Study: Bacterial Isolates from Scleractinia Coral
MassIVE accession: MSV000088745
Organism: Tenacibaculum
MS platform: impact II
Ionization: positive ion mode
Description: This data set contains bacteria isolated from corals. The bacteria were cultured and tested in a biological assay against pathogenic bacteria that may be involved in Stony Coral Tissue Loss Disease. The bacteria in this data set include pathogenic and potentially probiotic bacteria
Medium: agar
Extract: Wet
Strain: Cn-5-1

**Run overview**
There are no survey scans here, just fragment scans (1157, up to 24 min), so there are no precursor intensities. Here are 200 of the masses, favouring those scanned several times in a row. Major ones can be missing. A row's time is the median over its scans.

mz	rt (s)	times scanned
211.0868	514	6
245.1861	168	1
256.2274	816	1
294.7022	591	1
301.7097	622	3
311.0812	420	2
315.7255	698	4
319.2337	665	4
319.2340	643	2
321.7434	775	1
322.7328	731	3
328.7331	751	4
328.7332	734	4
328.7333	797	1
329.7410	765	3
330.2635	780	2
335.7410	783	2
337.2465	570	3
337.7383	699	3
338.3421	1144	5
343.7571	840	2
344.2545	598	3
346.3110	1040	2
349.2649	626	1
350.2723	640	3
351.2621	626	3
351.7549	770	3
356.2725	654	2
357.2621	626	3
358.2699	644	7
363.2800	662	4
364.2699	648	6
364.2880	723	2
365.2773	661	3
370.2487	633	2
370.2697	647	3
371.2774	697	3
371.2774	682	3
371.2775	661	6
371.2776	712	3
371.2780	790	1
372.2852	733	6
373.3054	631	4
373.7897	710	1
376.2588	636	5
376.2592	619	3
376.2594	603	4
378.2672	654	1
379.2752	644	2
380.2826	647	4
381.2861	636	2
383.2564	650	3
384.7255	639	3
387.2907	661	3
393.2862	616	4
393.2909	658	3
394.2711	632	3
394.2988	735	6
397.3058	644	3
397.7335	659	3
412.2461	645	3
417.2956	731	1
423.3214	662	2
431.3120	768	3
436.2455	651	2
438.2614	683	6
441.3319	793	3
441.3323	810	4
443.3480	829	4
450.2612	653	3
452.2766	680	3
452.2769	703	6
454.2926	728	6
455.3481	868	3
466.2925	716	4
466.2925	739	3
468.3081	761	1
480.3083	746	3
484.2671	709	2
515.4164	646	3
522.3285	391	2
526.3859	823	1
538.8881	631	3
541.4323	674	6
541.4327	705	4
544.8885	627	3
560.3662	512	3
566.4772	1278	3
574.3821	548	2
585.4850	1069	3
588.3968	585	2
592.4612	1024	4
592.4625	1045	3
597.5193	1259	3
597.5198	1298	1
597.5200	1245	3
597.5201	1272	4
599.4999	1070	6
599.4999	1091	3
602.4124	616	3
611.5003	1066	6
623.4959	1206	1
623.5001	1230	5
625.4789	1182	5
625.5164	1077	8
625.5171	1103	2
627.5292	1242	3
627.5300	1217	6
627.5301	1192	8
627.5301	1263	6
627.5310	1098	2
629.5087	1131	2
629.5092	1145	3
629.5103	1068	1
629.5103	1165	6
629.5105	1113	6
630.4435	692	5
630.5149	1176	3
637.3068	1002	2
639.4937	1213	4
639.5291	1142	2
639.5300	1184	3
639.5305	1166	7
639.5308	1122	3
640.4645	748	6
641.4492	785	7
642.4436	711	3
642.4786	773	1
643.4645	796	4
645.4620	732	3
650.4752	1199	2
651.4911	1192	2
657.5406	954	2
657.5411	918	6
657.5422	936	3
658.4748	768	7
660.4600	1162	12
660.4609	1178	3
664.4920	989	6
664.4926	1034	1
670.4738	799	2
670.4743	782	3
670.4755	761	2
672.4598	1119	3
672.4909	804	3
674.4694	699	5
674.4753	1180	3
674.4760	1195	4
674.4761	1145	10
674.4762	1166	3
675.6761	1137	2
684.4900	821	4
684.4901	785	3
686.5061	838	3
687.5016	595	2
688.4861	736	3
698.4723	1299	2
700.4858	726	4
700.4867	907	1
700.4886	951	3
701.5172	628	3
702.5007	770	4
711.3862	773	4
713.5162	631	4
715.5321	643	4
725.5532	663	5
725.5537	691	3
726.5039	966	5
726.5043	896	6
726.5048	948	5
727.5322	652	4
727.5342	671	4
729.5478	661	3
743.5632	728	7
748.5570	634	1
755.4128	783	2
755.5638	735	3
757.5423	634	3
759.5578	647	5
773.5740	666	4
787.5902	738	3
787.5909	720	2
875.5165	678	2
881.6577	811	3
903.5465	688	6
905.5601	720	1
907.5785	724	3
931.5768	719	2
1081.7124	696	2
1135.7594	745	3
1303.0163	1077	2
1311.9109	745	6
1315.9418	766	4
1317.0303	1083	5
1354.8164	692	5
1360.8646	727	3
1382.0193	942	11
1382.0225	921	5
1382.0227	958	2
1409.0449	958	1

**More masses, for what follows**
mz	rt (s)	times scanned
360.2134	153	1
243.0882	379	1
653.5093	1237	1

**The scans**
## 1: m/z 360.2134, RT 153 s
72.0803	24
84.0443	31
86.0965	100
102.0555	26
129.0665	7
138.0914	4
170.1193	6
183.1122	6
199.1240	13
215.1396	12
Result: [M+H]+ of C16H29N3O6; a weak lead is Glu-Val-Leu, CC(C)CC(NC(=O)C(NC(=O)C(N)CCC(=O)O)C(C)C)C(=O)O or something close to it.
Fragment ions: 72.0803 C4H10N+; 84.0443 C4H6NO+; 86.0965 C5H12N+; 102.0555 C4H8NO2+; 129.0665 C5H9N2O2+; 183.1122 C9H15N2O2+; 199.1240 C13H15N2+; 215.1396 C10H19N2O3+

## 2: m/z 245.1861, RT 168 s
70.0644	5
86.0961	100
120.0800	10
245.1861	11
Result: [M+H]+ of C12H24N2O3; a weak lead is H-Leu-Ile-OH, CCC(C)C(NC(=O)C(N)CC(C)C)C(=O)O or something close to it.
Fragment ions: 70.0644 C4H8N+; 86.0961 C5H12N+; 120.0800 C8H10N+; 245.1861 precursor

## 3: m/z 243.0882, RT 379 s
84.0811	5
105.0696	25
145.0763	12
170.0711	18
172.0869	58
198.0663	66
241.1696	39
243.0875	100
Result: Likely lumichrome, Cc1cc2nc3[nH]c(=O)[nH]c(=O)c3nc2cc1C (C12H10N4O2, [M+H]+).
Structure candidates for C12H10N4O2 [M+H]+, most likely first: 89% lumichrome, Cc1cc2nc3[nH]c(=O)[nH]c(=O)c3nc2cc1C; 11% something else
Fragment ions: 105.0696 C8H9+; 145.0763 C9H9N2+ (C3H2N2O2 lost); 170.0711 C10H8N3+ (C2H3NO2 lost); 172.0869 C10H10N3+ (C2HNO2 lost); 198.0663 C11H8N3O+ (CH3NO lost); 243.0875 precursor

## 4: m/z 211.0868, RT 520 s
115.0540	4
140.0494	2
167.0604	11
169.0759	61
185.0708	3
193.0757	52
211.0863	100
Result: 1-acetyl beta carboline, CC(=O)c1nccc2c1[nH]c1ccccc12; C13H10N2O, [M+H]+. No standard was run.
Structure candidates for C13H10N2O [M+H]+, most likely first: 92% 1-acetyl beta carboline, CC(=O)c1nccc2c1[nH]c1ccccc12; 8% something else
Fragment ions: 115.0540 C9H7+ (C4H4N2O lost); 167.0604 C11H7N2+ (C2H4O lost); 169.0759 C11H9N2+ (C2H2O lost); 185.0708 C11H9N2O+ (C2H2 lost); 193.0757 C13H9N2+ (H2O lost); 211.0863 precursor

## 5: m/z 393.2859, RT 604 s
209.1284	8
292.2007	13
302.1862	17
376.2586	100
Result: Tentatively CC(C)(C)C(=O)Nc1cc(NC(=O)C(C)(C)C)cc(NC(=O)C(C)(C)C)c1 (C21H33N3O3, [M+NH4]+). Likely class: Benzene and substituted derivatives.
Structure candidates for C21H33N3O3 [M+NH4]+, most likely first: 65% CC(C)(C)C(=O)Nc1cc(NC(=O)C(C)(C)C)cc(NC(=O)C(C)(C)C)c1; 5% N-[3,5-bis(2-methylbutanoylamino)phenyl]-2-methylbutanamide, CCC(C)C(=O)Nc1cc(NC(=O)C(C)CC)cc(NC(=O)C(C)CC)c1; 30% something else
Fragment ions: 209.1284 C11H17N2O2+; 292.2007 C16H26N3O2+; 302.1862 C19H26O3+•; 376.2586 C21H34N3O3+ (NH3 lost)

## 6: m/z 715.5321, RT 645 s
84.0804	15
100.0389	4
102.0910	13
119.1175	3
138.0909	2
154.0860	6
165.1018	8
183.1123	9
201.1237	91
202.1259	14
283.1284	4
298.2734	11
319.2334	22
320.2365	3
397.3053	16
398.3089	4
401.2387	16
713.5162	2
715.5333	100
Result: [M+H]+ of C36H70N6O8; a weak lead is CCCCCCCCCCCCC(=O)N(O)CCCCCNC(=O)CCC(=O)N(O)CCCCCNC(=O)CCC(=O)N(O)CCCCCN or something close to it.
Structure candidates for C36H70N6O8 [M+H]+, most likely first: 33% CCCCCCCCCCCCC(=O)N(O)CCCCCNC(=O)CCC(=O)N(O)CCCCCNC(=O)CCC(=O)N(O)CCCCCN; 29% CC(C)CCCCCCCCCC(=O)N(O)CCCCCNC(=O)CCC(=O)N(O)CCCCCNC(=O)CCC(=O)N(O)CCCCCN; 38% something else
Fragment ions: 84.0804 C5H10N+; 100.0389 C4H6NO2+; 102.0910 C5H12NO+; 154.0860 C8H12NO2+; 183.1123 C9H15N2O2+; 298.2734 C18H36NO2+; 319.2334 C14H31N4O4+; 397.3053 C22H41N2O4+; 401.2387 C18H33N4O6+; 715.5333 precursor

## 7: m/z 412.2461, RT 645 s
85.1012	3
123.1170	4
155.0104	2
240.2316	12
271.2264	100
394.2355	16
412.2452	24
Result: Level 3: LPE 13:0 | C18H38NO7P | [M+H]+. The spectrum gives chain length, not branching or attachment site.
Fragment ions: 240.2316 C15H30NO+; 271.2264 C16H31O3+; 394.2355 C18H37NO6P+ (H2O lost); 412.2452 precursor

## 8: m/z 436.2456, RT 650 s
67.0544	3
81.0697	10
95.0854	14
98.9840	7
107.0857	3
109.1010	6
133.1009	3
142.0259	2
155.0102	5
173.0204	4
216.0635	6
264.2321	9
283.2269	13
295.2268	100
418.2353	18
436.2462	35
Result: Lipid: LPE 15:2 (C20H38NO7P, [M+H]+). The chain is known only by its carbons and double bonds.
Fragment ions: 81.0697 C6H9+; 95.0854 C7H11+; 98.9840 H4O4P+; 109.1010 C8H13+; 155.0102 C3H8O5P+; 216.0635 C5H15NO6P+; 264.2321 C17H30NO+; 283.2269 C17H31O3+; 295.2268 C18H31O3+; 418.2353 C20H37NO6P+ (H2O lost); 436.2462 precursor

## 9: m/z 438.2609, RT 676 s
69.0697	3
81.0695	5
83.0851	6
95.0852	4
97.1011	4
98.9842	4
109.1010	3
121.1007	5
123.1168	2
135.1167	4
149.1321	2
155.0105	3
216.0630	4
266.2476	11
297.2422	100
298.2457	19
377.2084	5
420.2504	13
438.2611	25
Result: lysophosphatidylethanolamine; LPE 15:1; C20H40NO7P; [M+H]+. Double-bond position and branching are not determined.
Fragment ions: 81.0695 C6H9+; 83.0851 C6H11+; 95.0852 C7H11+; 121.1007 C9H13+; 135.1167 C10H15+; 266.2476 C17H32NO+; 297.2422 C18H33O3+; 377.2084 C18H34O6P+ (C2H7NO lost); 420.2504 C20H39NO6P+ (H2O lost); 438.2611 precursor

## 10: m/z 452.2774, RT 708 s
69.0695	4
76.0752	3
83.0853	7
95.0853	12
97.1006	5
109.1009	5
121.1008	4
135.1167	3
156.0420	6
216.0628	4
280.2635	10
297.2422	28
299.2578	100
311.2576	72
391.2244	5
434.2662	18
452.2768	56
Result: LPE 16:1, C21H42NO7P, [M+H]+; lysophosphatidylethanolamine by its class-specific fragments. The chain is known only by its carbons and double bonds.
Fragment ions: 83.0853 C6H11+; 95.0853 C7H11+; 97.1006 C7H13+; 109.1009 C8H13+; 156.0420 C3H11NO4P+; 216.0628 C5H15NO6P+; 280.2635 C18H34NO+; 297.2422 C18H33O3+; 299.2578 C18H35O3+; 311.2576 C19H35O3+; 391.2244 C19H36O6P+ (C2H7NO lost); 434.2662 C21H41NO6P+ (H2O lost); 452.2768 precursor

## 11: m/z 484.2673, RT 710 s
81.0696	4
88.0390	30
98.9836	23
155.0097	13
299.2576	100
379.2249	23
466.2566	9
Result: Tentatively the lipid LPS 15:0 (C21H42NO9P, [M+H]+).
Fragment ions: 81.0696 C6H9+; 88.0390 C3H6NO2+; 98.9836 H4O4P+; 155.0097 C3H8O5P+; 299.2576 C18H35O3+; 379.2249 C18H36O6P+; 466.2566 C21H41NO8P+ (H2O lost)

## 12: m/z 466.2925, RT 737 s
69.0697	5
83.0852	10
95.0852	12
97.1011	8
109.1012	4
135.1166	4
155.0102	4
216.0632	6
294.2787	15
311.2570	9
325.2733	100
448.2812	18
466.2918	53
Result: [M+H]+ of LPE 17:1, C22H44NO7P (rule-based lipid annotation).
Fragment ions: 69.0697 C5H9+; 83.0852 C6H11+; 95.0852 C7H11+; 97.1011 C7H13+; 109.1012 C8H13+; 135.1166 C10H15+; 155.0102 C3H8O5P+; 216.0632 C5H15NO6P+; 294.2787 C19H36NO+; 311.2570 C19H35O3+; 325.2733 C20H37O3+; 448.2812 C22H43NO6P+ (H2O lost); 466.2918 precursor

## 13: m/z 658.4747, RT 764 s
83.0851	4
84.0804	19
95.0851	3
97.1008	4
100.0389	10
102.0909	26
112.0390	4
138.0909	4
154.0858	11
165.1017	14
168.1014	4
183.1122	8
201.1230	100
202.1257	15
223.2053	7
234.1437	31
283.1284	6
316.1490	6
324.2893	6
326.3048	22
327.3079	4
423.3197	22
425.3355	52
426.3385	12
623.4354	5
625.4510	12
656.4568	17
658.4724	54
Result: [M+H]+ of C33H63N5O8; a weak lead is Tenacibactin M, CC(C)CCCCCCCCCCCC(=O)N(O)CCCCCNC(=O)CCC(=O)N(O)CCCCCNC(=O)CCC(=O)NO or something close to it.
Structure candidates for C33H63N5O8 [M+H]+, most likely first: 35% Tenacibactin M, CC(C)CCCCCCCCCCCC(=O)N(O)CCCCCNC(=O)CCC(=O)N(O)CCCCCNC(=O)CCC(=O)NO; 65% something else
Fragment ions: 83.0851 C6H11+; 84.0804 C5H10N+; 100.0389 C4H6NO2+; 102.0909 C5H12NO+; 138.0909 C8H12NO+; 154.0858 C8H12NO2+; 183.1122 C9H15N2O2+; 223.2053 C15H27O+; 234.1437 C9H20N3O4+; 283.1284 C13H19N2O5+; 316.1490 C13H22N3O6+; 324.2893 C20H38NO2+; 326.3048 C20H40NO2+; 623.4354 C33H59N4O7+ (H2O + NH3 lost); 658.4724 precursor

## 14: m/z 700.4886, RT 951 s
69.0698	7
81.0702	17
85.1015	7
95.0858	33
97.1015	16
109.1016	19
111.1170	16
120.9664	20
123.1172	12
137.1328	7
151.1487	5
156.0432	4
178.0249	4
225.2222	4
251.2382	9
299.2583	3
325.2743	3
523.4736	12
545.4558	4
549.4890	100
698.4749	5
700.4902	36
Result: Likely the lipid PE 31:0 (C36H72NO8P, [M+Na]+). Another ion of the same compound would help confirm this.
Fragment ions: 69.0698 C5H9+; 81.0702 C6H9+; 85.1015 C6H13+; 95.0858 C7H11+; 97.1015 C7H13+; 109.1016 C8H13+; 111.1170 C8H15+; 123.1172 C9H15+; 137.1328 C10H17+; 151.1487 C11H19+; 225.2222 C15H29O+; 251.2382 C17H31O+; 523.4736 C33H63O4+; 549.4890 C35H65O4+; 700.4902 precursor

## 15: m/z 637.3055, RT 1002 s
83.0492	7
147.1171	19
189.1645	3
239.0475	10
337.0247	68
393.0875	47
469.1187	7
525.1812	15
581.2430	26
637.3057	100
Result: Tentatively CC(C)(C)c1ccc(OP2(=O)OCC3(CO2)COP(=O)(Oc2ccc(C(C)(C)C)cc2C(C)(C)C)OC3)c(C(C)(C)C)c1 (C33H50O8P2, [M+H]+).
Structure candidates for C33H50O8P2 [M+H]+, most likely first: 64% CC(C)(C)c1ccc(OP2(=O)OCC3(CO2)COP(=O)(Oc2ccc(C(C)(C)C)cc2C(C)(C)C)OC3)c(C(C)(C)C)c1; 36% something else
Fragment ions: 83.0492 C5H7O+; 147.1171 C11H15+; 189.1645 C14H21+; 393.0875 C15H23O8P2+; 469.1187 C21H27O8P2+; 525.1812 C25H35O8P2+; 581.2430 C29H43O8P2+ (C4H8 lost); 637.3057 precursor

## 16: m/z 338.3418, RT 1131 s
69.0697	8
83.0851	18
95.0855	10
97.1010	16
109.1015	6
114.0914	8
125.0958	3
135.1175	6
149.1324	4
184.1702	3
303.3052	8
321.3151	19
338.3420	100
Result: Tentative: FA 22:1 amide (C22H43NO, [M+H]+). Double-bond position and branching are not determined.
Fragment ions: 69.0697 C5H9+; 83.0851 C6H11+; 95.0855 C7H11+; 97.1010 C7H13+; 109.1015 C8H13+; 114.0914 C6H12NO+; 135.1175 C10H15+; 149.1324 C11H17+; 303.3052 C22H39+ (H2O + NH3 lost); 321.3151 C22H41O+ (NH3 lost); 338.3420 precursor

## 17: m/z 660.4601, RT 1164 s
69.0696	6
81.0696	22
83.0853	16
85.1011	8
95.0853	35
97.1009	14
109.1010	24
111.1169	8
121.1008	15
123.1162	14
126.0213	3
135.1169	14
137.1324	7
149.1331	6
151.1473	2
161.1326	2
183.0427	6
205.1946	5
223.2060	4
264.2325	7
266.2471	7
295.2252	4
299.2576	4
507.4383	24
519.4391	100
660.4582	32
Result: Fragments are those of a phosphatidylethanolamine. Mass fits PE 30:2, C35H66NO8P, as [M+H]+.
Fragment ions: 69.0696 C5H9+; 81.0696 C6H9+; 83.0853 C6H11+; 85.1011 C6H13+; 95.0853 C7H11+; 97.1009 C7H13+; 109.1010 C8H13+; 111.1169 C8H15+; 121.1008 C9H13+; 123.1162 C9H15+; 135.1169 C10H15+; 137.1324 C10H17+; 149.1331 C11H17+; 183.0427 C5H12O5P+; 205.1946 C15H25+; 223.2060 C15H27O+; 264.2325 C17H30NO+; 266.2471 C17H32NO+; 295.2252 C18H31O3+; 299.2576 C18H35O3+; 507.4383 C32H59O4+; 519.4391 C33H59O4+; 660.4582 precursor

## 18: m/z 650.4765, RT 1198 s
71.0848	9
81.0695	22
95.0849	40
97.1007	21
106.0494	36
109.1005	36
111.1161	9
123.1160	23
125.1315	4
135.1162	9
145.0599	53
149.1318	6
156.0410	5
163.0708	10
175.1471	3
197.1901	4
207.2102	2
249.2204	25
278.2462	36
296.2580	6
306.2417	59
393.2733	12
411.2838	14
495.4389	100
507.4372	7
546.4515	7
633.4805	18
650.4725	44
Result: [M+H]+ of PE 29:0, C34H68NO8P.
Fragment ions: 71.0848 C5H11+; 81.0695 C6H9+; 95.0849 C7H11+; 97.1007 C7H13+; 106.0494 C3H8NO3+; 109.1005 C8H13+; 111.1161 C8H15+; 123.1160 C9H15+; 135.1162 C10H15+; 149.1318 C11H17+; 156.0410 C3H11NO4P+; 249.2204 C17H29O+; 278.2462 C18H32NO+; 296.2580 C18H34NO2+; 306.2417 C19H32NO2+; 495.4389 C31H59O4+; 507.4372 C32H59O4+; 546.4515 C34H60NO4+; 650.4725 precursor

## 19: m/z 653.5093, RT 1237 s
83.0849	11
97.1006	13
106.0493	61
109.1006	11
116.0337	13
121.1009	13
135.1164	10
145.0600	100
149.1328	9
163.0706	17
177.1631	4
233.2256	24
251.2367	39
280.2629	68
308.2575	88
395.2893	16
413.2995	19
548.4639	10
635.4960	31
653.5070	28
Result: [M+H]+ of C37H68N2O7; a weak lead is CCCCCC=CCCCCCCCC(=O)OC(CCCCCCCC)CCCCCCCC(=O)NCC(=O)NC(CO)C(=O)O or something close to it.
Fragment ions: 83.0849 C6H11+; 97.1006 C7H13+; 106.0493 C3H8NO3+; 109.1006 C8H13+; 116.0337 C4H6NO3+; 121.1009 C9H13+; 135.1164 C10H15+; 145.0600 C5H9N2O3+; 149.1328 C11H17+; 163.0706 C5H11N2O4+; 233.2256 C17H29+; 251.2367 C17H31O+; 280.2629 C18H34NO+; 308.2575 C19H34NO2+; 395.2893 C22H39N2O4+; 413.2995 C22H41N2O5+; 635.4960 C37H67N2O6+ (H2O lost); 653.5070 precursor

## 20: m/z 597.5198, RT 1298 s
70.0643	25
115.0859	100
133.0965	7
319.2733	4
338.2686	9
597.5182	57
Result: [M+H]+ of C35H68N2O5; a weak lead is 5-amino-2-(9-undecanoyloxynonadecanoylamino)pentanoic acid, CCCCCCCCCCC(=O)OC(CCCCCCCCCC)CCCCCCCC(=O)NC(CCCN)C(=O)O or something close to it.
Fragment ions: 70.0643 C4H8N+; 115.0859 C5H11N2O+; 133.0965 C5H13N2O2+; 319.2733 C20H35N2O+; 338.2686 C20H36NO3+; 597.5182 precursor

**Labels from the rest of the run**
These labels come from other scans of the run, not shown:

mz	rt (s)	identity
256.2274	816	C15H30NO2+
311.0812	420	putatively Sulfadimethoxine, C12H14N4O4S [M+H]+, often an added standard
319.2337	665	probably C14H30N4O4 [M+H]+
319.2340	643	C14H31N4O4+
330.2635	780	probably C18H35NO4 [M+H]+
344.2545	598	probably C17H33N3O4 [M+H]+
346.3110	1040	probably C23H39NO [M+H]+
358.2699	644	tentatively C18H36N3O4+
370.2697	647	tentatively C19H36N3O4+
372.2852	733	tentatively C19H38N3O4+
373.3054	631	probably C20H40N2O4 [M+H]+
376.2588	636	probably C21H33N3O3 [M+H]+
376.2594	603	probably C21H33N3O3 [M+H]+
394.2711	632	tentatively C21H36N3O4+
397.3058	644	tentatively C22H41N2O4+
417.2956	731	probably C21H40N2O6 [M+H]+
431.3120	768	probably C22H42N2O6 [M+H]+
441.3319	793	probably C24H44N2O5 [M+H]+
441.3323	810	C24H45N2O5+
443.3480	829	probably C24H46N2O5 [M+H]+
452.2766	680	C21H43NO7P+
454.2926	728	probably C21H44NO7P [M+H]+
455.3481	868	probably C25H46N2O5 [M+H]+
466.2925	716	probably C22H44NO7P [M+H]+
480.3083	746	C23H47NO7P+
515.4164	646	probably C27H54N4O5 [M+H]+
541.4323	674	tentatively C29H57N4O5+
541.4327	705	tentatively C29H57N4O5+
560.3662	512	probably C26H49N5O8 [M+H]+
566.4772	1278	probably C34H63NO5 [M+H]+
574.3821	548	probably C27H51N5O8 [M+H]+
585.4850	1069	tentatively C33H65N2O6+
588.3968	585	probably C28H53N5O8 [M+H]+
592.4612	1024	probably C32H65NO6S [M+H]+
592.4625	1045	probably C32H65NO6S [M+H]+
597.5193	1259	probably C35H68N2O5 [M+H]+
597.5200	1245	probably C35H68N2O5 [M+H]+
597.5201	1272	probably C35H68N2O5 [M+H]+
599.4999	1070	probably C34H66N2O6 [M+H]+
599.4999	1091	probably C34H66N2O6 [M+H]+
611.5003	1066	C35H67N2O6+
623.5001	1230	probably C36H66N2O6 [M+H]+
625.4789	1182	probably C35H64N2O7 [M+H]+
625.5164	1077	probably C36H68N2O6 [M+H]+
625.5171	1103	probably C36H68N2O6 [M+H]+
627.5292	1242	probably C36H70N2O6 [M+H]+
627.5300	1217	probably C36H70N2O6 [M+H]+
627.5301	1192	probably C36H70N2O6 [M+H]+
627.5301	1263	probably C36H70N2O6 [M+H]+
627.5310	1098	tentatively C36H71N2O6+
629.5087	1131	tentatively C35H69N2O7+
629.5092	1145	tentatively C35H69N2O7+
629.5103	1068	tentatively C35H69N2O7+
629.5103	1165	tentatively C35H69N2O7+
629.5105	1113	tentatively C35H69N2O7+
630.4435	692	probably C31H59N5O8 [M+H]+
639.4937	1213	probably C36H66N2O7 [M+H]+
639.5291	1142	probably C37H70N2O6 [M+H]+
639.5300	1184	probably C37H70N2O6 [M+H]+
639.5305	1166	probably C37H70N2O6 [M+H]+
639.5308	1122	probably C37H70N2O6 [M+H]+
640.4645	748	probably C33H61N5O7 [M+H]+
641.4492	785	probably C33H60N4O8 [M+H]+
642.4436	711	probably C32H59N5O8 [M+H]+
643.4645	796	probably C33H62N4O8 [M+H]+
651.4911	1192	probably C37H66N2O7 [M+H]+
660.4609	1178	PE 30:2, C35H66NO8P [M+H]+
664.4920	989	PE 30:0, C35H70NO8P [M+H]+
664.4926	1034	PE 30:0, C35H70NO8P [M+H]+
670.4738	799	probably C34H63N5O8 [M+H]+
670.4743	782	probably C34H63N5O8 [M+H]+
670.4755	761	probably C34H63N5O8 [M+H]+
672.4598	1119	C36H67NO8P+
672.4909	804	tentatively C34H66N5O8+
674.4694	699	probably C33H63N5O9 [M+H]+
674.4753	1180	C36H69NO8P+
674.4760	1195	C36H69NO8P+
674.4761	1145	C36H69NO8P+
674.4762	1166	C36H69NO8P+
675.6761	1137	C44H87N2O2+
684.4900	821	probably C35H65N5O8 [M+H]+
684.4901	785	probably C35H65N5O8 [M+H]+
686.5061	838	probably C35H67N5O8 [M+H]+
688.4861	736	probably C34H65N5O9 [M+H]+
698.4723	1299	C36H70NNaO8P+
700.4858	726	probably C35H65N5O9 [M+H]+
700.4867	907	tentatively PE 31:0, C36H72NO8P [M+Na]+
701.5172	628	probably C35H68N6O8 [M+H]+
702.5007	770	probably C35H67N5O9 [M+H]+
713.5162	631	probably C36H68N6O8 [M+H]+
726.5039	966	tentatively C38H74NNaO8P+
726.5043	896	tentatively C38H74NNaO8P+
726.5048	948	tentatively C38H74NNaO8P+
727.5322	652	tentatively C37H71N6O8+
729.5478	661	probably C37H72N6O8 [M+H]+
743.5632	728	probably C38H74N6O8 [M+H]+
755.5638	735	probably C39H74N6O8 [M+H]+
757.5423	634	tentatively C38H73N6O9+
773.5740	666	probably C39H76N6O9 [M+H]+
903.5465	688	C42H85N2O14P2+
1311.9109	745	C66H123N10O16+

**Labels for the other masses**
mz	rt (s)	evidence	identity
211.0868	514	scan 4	1-acetyl beta carboline, C13H10N2O [M+H]+
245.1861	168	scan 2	tentatively H-Leu-Ile-OH or an isomer, C12H24N2O3 [M+H]+
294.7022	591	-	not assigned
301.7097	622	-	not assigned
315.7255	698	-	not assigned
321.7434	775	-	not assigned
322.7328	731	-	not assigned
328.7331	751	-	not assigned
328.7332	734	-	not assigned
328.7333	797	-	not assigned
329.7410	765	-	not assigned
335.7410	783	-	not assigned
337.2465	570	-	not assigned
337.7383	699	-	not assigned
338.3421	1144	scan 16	tentatively FA 22:1 amide or an isomer, C22H43NO [M+H]+, usually a lab contaminant
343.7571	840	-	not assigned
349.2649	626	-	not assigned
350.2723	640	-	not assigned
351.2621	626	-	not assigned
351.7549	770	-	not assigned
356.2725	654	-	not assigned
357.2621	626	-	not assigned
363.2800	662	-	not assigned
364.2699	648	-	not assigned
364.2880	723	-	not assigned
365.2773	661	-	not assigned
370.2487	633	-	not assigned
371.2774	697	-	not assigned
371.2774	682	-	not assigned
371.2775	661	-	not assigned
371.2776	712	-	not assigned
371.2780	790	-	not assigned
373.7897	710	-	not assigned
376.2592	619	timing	probably [M+H]+ of the molecule that gives 393.2862 (C21H33N3O3), usually a lab contaminant
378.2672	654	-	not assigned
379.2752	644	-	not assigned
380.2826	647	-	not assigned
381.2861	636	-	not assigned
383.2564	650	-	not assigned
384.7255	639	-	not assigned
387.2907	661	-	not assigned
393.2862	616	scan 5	tentatively CC(C)(C)C(=O)Nc1cc(NC(=O)C(C)(C)C)cc(NC(=O)C(C)(C)C)c1, C21H33N3O3 [M+NH4]+, usually a lab contaminant
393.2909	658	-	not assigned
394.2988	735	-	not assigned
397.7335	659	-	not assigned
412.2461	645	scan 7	LPE 13:0, C18H38NO7P [M+H]+
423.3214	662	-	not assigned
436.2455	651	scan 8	LPE 15:2, C20H38NO7P [M+H]+
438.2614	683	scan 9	LPE 15:1, C20H40NO7P [M+H]+
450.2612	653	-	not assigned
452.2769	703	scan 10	LPE 16:1, C21H42NO7P [M+H]+
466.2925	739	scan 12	LPE 17:1, C22H44NO7P [M+H]+
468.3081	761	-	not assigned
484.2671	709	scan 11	tentatively LPS 15:0, C21H42NO9P [M+H]+
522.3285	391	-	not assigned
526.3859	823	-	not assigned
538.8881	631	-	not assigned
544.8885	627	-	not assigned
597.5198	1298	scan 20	tentatively 5-amino-2-(9-undecanoyloxynonadecanoylamino)pentanoic acid or an isomer, C35H68N2O5 [M+H]+
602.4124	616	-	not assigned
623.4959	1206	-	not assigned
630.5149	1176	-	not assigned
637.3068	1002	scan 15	tentatively CC(C)(C)c1ccc(OP2(=O)OCC3(CO2)COP(=O)(Oc2ccc(C(C)(C)C)cc2C(C)(C)C)OC3)c(C(C)(C)C)c1, C33H50O8P2 [M+H]+, usually a lab contaminant
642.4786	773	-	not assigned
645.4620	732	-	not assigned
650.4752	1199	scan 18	PE 29:0, C34H68NO8P [M+H]+
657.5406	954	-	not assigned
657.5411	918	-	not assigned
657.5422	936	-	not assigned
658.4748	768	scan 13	tentatively Tenacibactin M or an isomer, C33H63N5O8 [M+H]+
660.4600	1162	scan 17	PE 30:2, C35H66NO8P [M+H]+
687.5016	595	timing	probably [2M+H]+ of the molecule that gives 344.2545 (C17H33N3O4)
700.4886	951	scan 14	likely PE 31:0, C36H72NO8P [M+Na]+
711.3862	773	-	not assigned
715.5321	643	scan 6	tentatively CCCCCCCCCCCCC(=O)N(O)CCCCCNC(=O)CCC(=O)N(O)CCCCCNC(=O)CCC(=O)N(O)CCCCCN or an isomer, C36H70N6O8 [M+H]+
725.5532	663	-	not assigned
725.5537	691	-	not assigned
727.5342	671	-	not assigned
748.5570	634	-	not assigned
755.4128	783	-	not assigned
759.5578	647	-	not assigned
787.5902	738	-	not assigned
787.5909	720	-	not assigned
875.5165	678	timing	probably [2M+H]+ of the molecule that gives 438.2614 (LPE 15:1)
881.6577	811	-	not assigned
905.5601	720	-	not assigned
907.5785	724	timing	probably [2M+H]+ of the molecule that gives 454.2926 (C21H44NO7P)
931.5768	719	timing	probably [2M+H]+ of the molecule that gives 466.2925 (C22H44NO7P)
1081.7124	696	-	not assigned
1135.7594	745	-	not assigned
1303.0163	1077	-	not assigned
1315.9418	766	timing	probably [2M+H]+ of the molecule that gives 658.4748 (tentatively Tenacibactin M or an isomer)
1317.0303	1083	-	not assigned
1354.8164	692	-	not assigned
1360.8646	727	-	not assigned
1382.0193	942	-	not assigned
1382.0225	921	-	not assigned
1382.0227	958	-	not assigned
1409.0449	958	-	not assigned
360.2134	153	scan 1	tentatively Glu-Val-Leu or an isomer, C16H29N3O6 [M+H]+
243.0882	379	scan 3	likely lumichrome, C12H10N4O2 [M+H]+
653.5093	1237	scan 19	tentatively CCCCCC=CCCCCCCCC(=O)OC(CCCCCCCC)CCCCCCCC(=O)NCC(=O)NC(CO)C(=O)O or an isomer, C37H68N2O7 [M+H]+

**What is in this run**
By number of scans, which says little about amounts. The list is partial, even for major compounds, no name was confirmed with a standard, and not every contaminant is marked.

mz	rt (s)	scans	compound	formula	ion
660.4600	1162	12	PE 30:2	C35H66NO8P	[M+H]+
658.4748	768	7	tentatively Tenacibactin M or an isomer	C33H63N5O8	[M+H]+
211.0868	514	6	1-acetyl beta carboline	C13H10N2O	[M+H]+
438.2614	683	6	LPE 15:1	C20H40NO7P	[M+H]+
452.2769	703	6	LPE 16:1	C21H42NO7P	[M+H]+
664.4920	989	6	PE 30:0	C35H70NO8P	[M+H]+
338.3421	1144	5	tentatively FA 22:1 amide or an isomer, usually a lab contaminant	C22H43NO	[M+H]+
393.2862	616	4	tentatively CC(C)(C)C(=O)Nc1cc(NC(=O)C(C)(C)C)cc(NC(=O)C(C)(C)C)c1, usually a lab contaminant	C21H33N3O3	[M+NH4]+
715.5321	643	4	tentatively CCCCCCCCCCCCC(=O)N(O)CCCCCNC(=O)CCC(=O)N(O)CCCCCNC(=O)CCC(=O)N(O)CCCCCN or an isomer	C36H70N6O8	[M+H]+
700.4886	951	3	likely PE 31:0	C36H72NO8P	[M+Na]+
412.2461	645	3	LPE 13:0	C18H38NO7P	[M+H]+
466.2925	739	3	LPE 17:1	C22H44NO7P	[M+H]+
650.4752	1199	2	PE 29:0	C34H68NO8P	[M+H]+
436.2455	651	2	LPE 15:2	C20H38NO7P	[M+H]+
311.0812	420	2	putatively Sulfadimethoxine, often an added standard	C12H14N4O4S	[M+H]+
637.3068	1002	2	tentatively CC(C)(C)c1ccc(OP2(=O)OCC3(CO2)COP(=O)(Oc2ccc(C(C)(C)C)cc2C(C)(C)C)OC3)c(C(C)(C)C)c1, usually a lab contaminant	C33H50O8P2	[M+H]+
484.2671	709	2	tentatively LPS 15:0	C21H42NO9P	[M+H]+
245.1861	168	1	tentatively H-Leu-Ile-OH or an isomer	C12H24N2O3	[M+H]+
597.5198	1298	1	tentatively 5-amino-2-(9-undecanoyloxynonadecanoylamino)pentanoic acid or an isomer	C35H68N2O5	[M+H]+
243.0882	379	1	likely lumichrome	C12H10N4O2	[M+H]+
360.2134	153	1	tentatively Glu-Val-Leu or an isomer	C16H29N3O6	[M+H]+
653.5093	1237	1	tentatively CCCCCC=CCCCCCCCC(=O)OC(CCCCCCCC)CCCCCCCC(=O)NCC(=O)NC(CO)C(=O)O or an isomer	C37H68N2O7	[M+H]+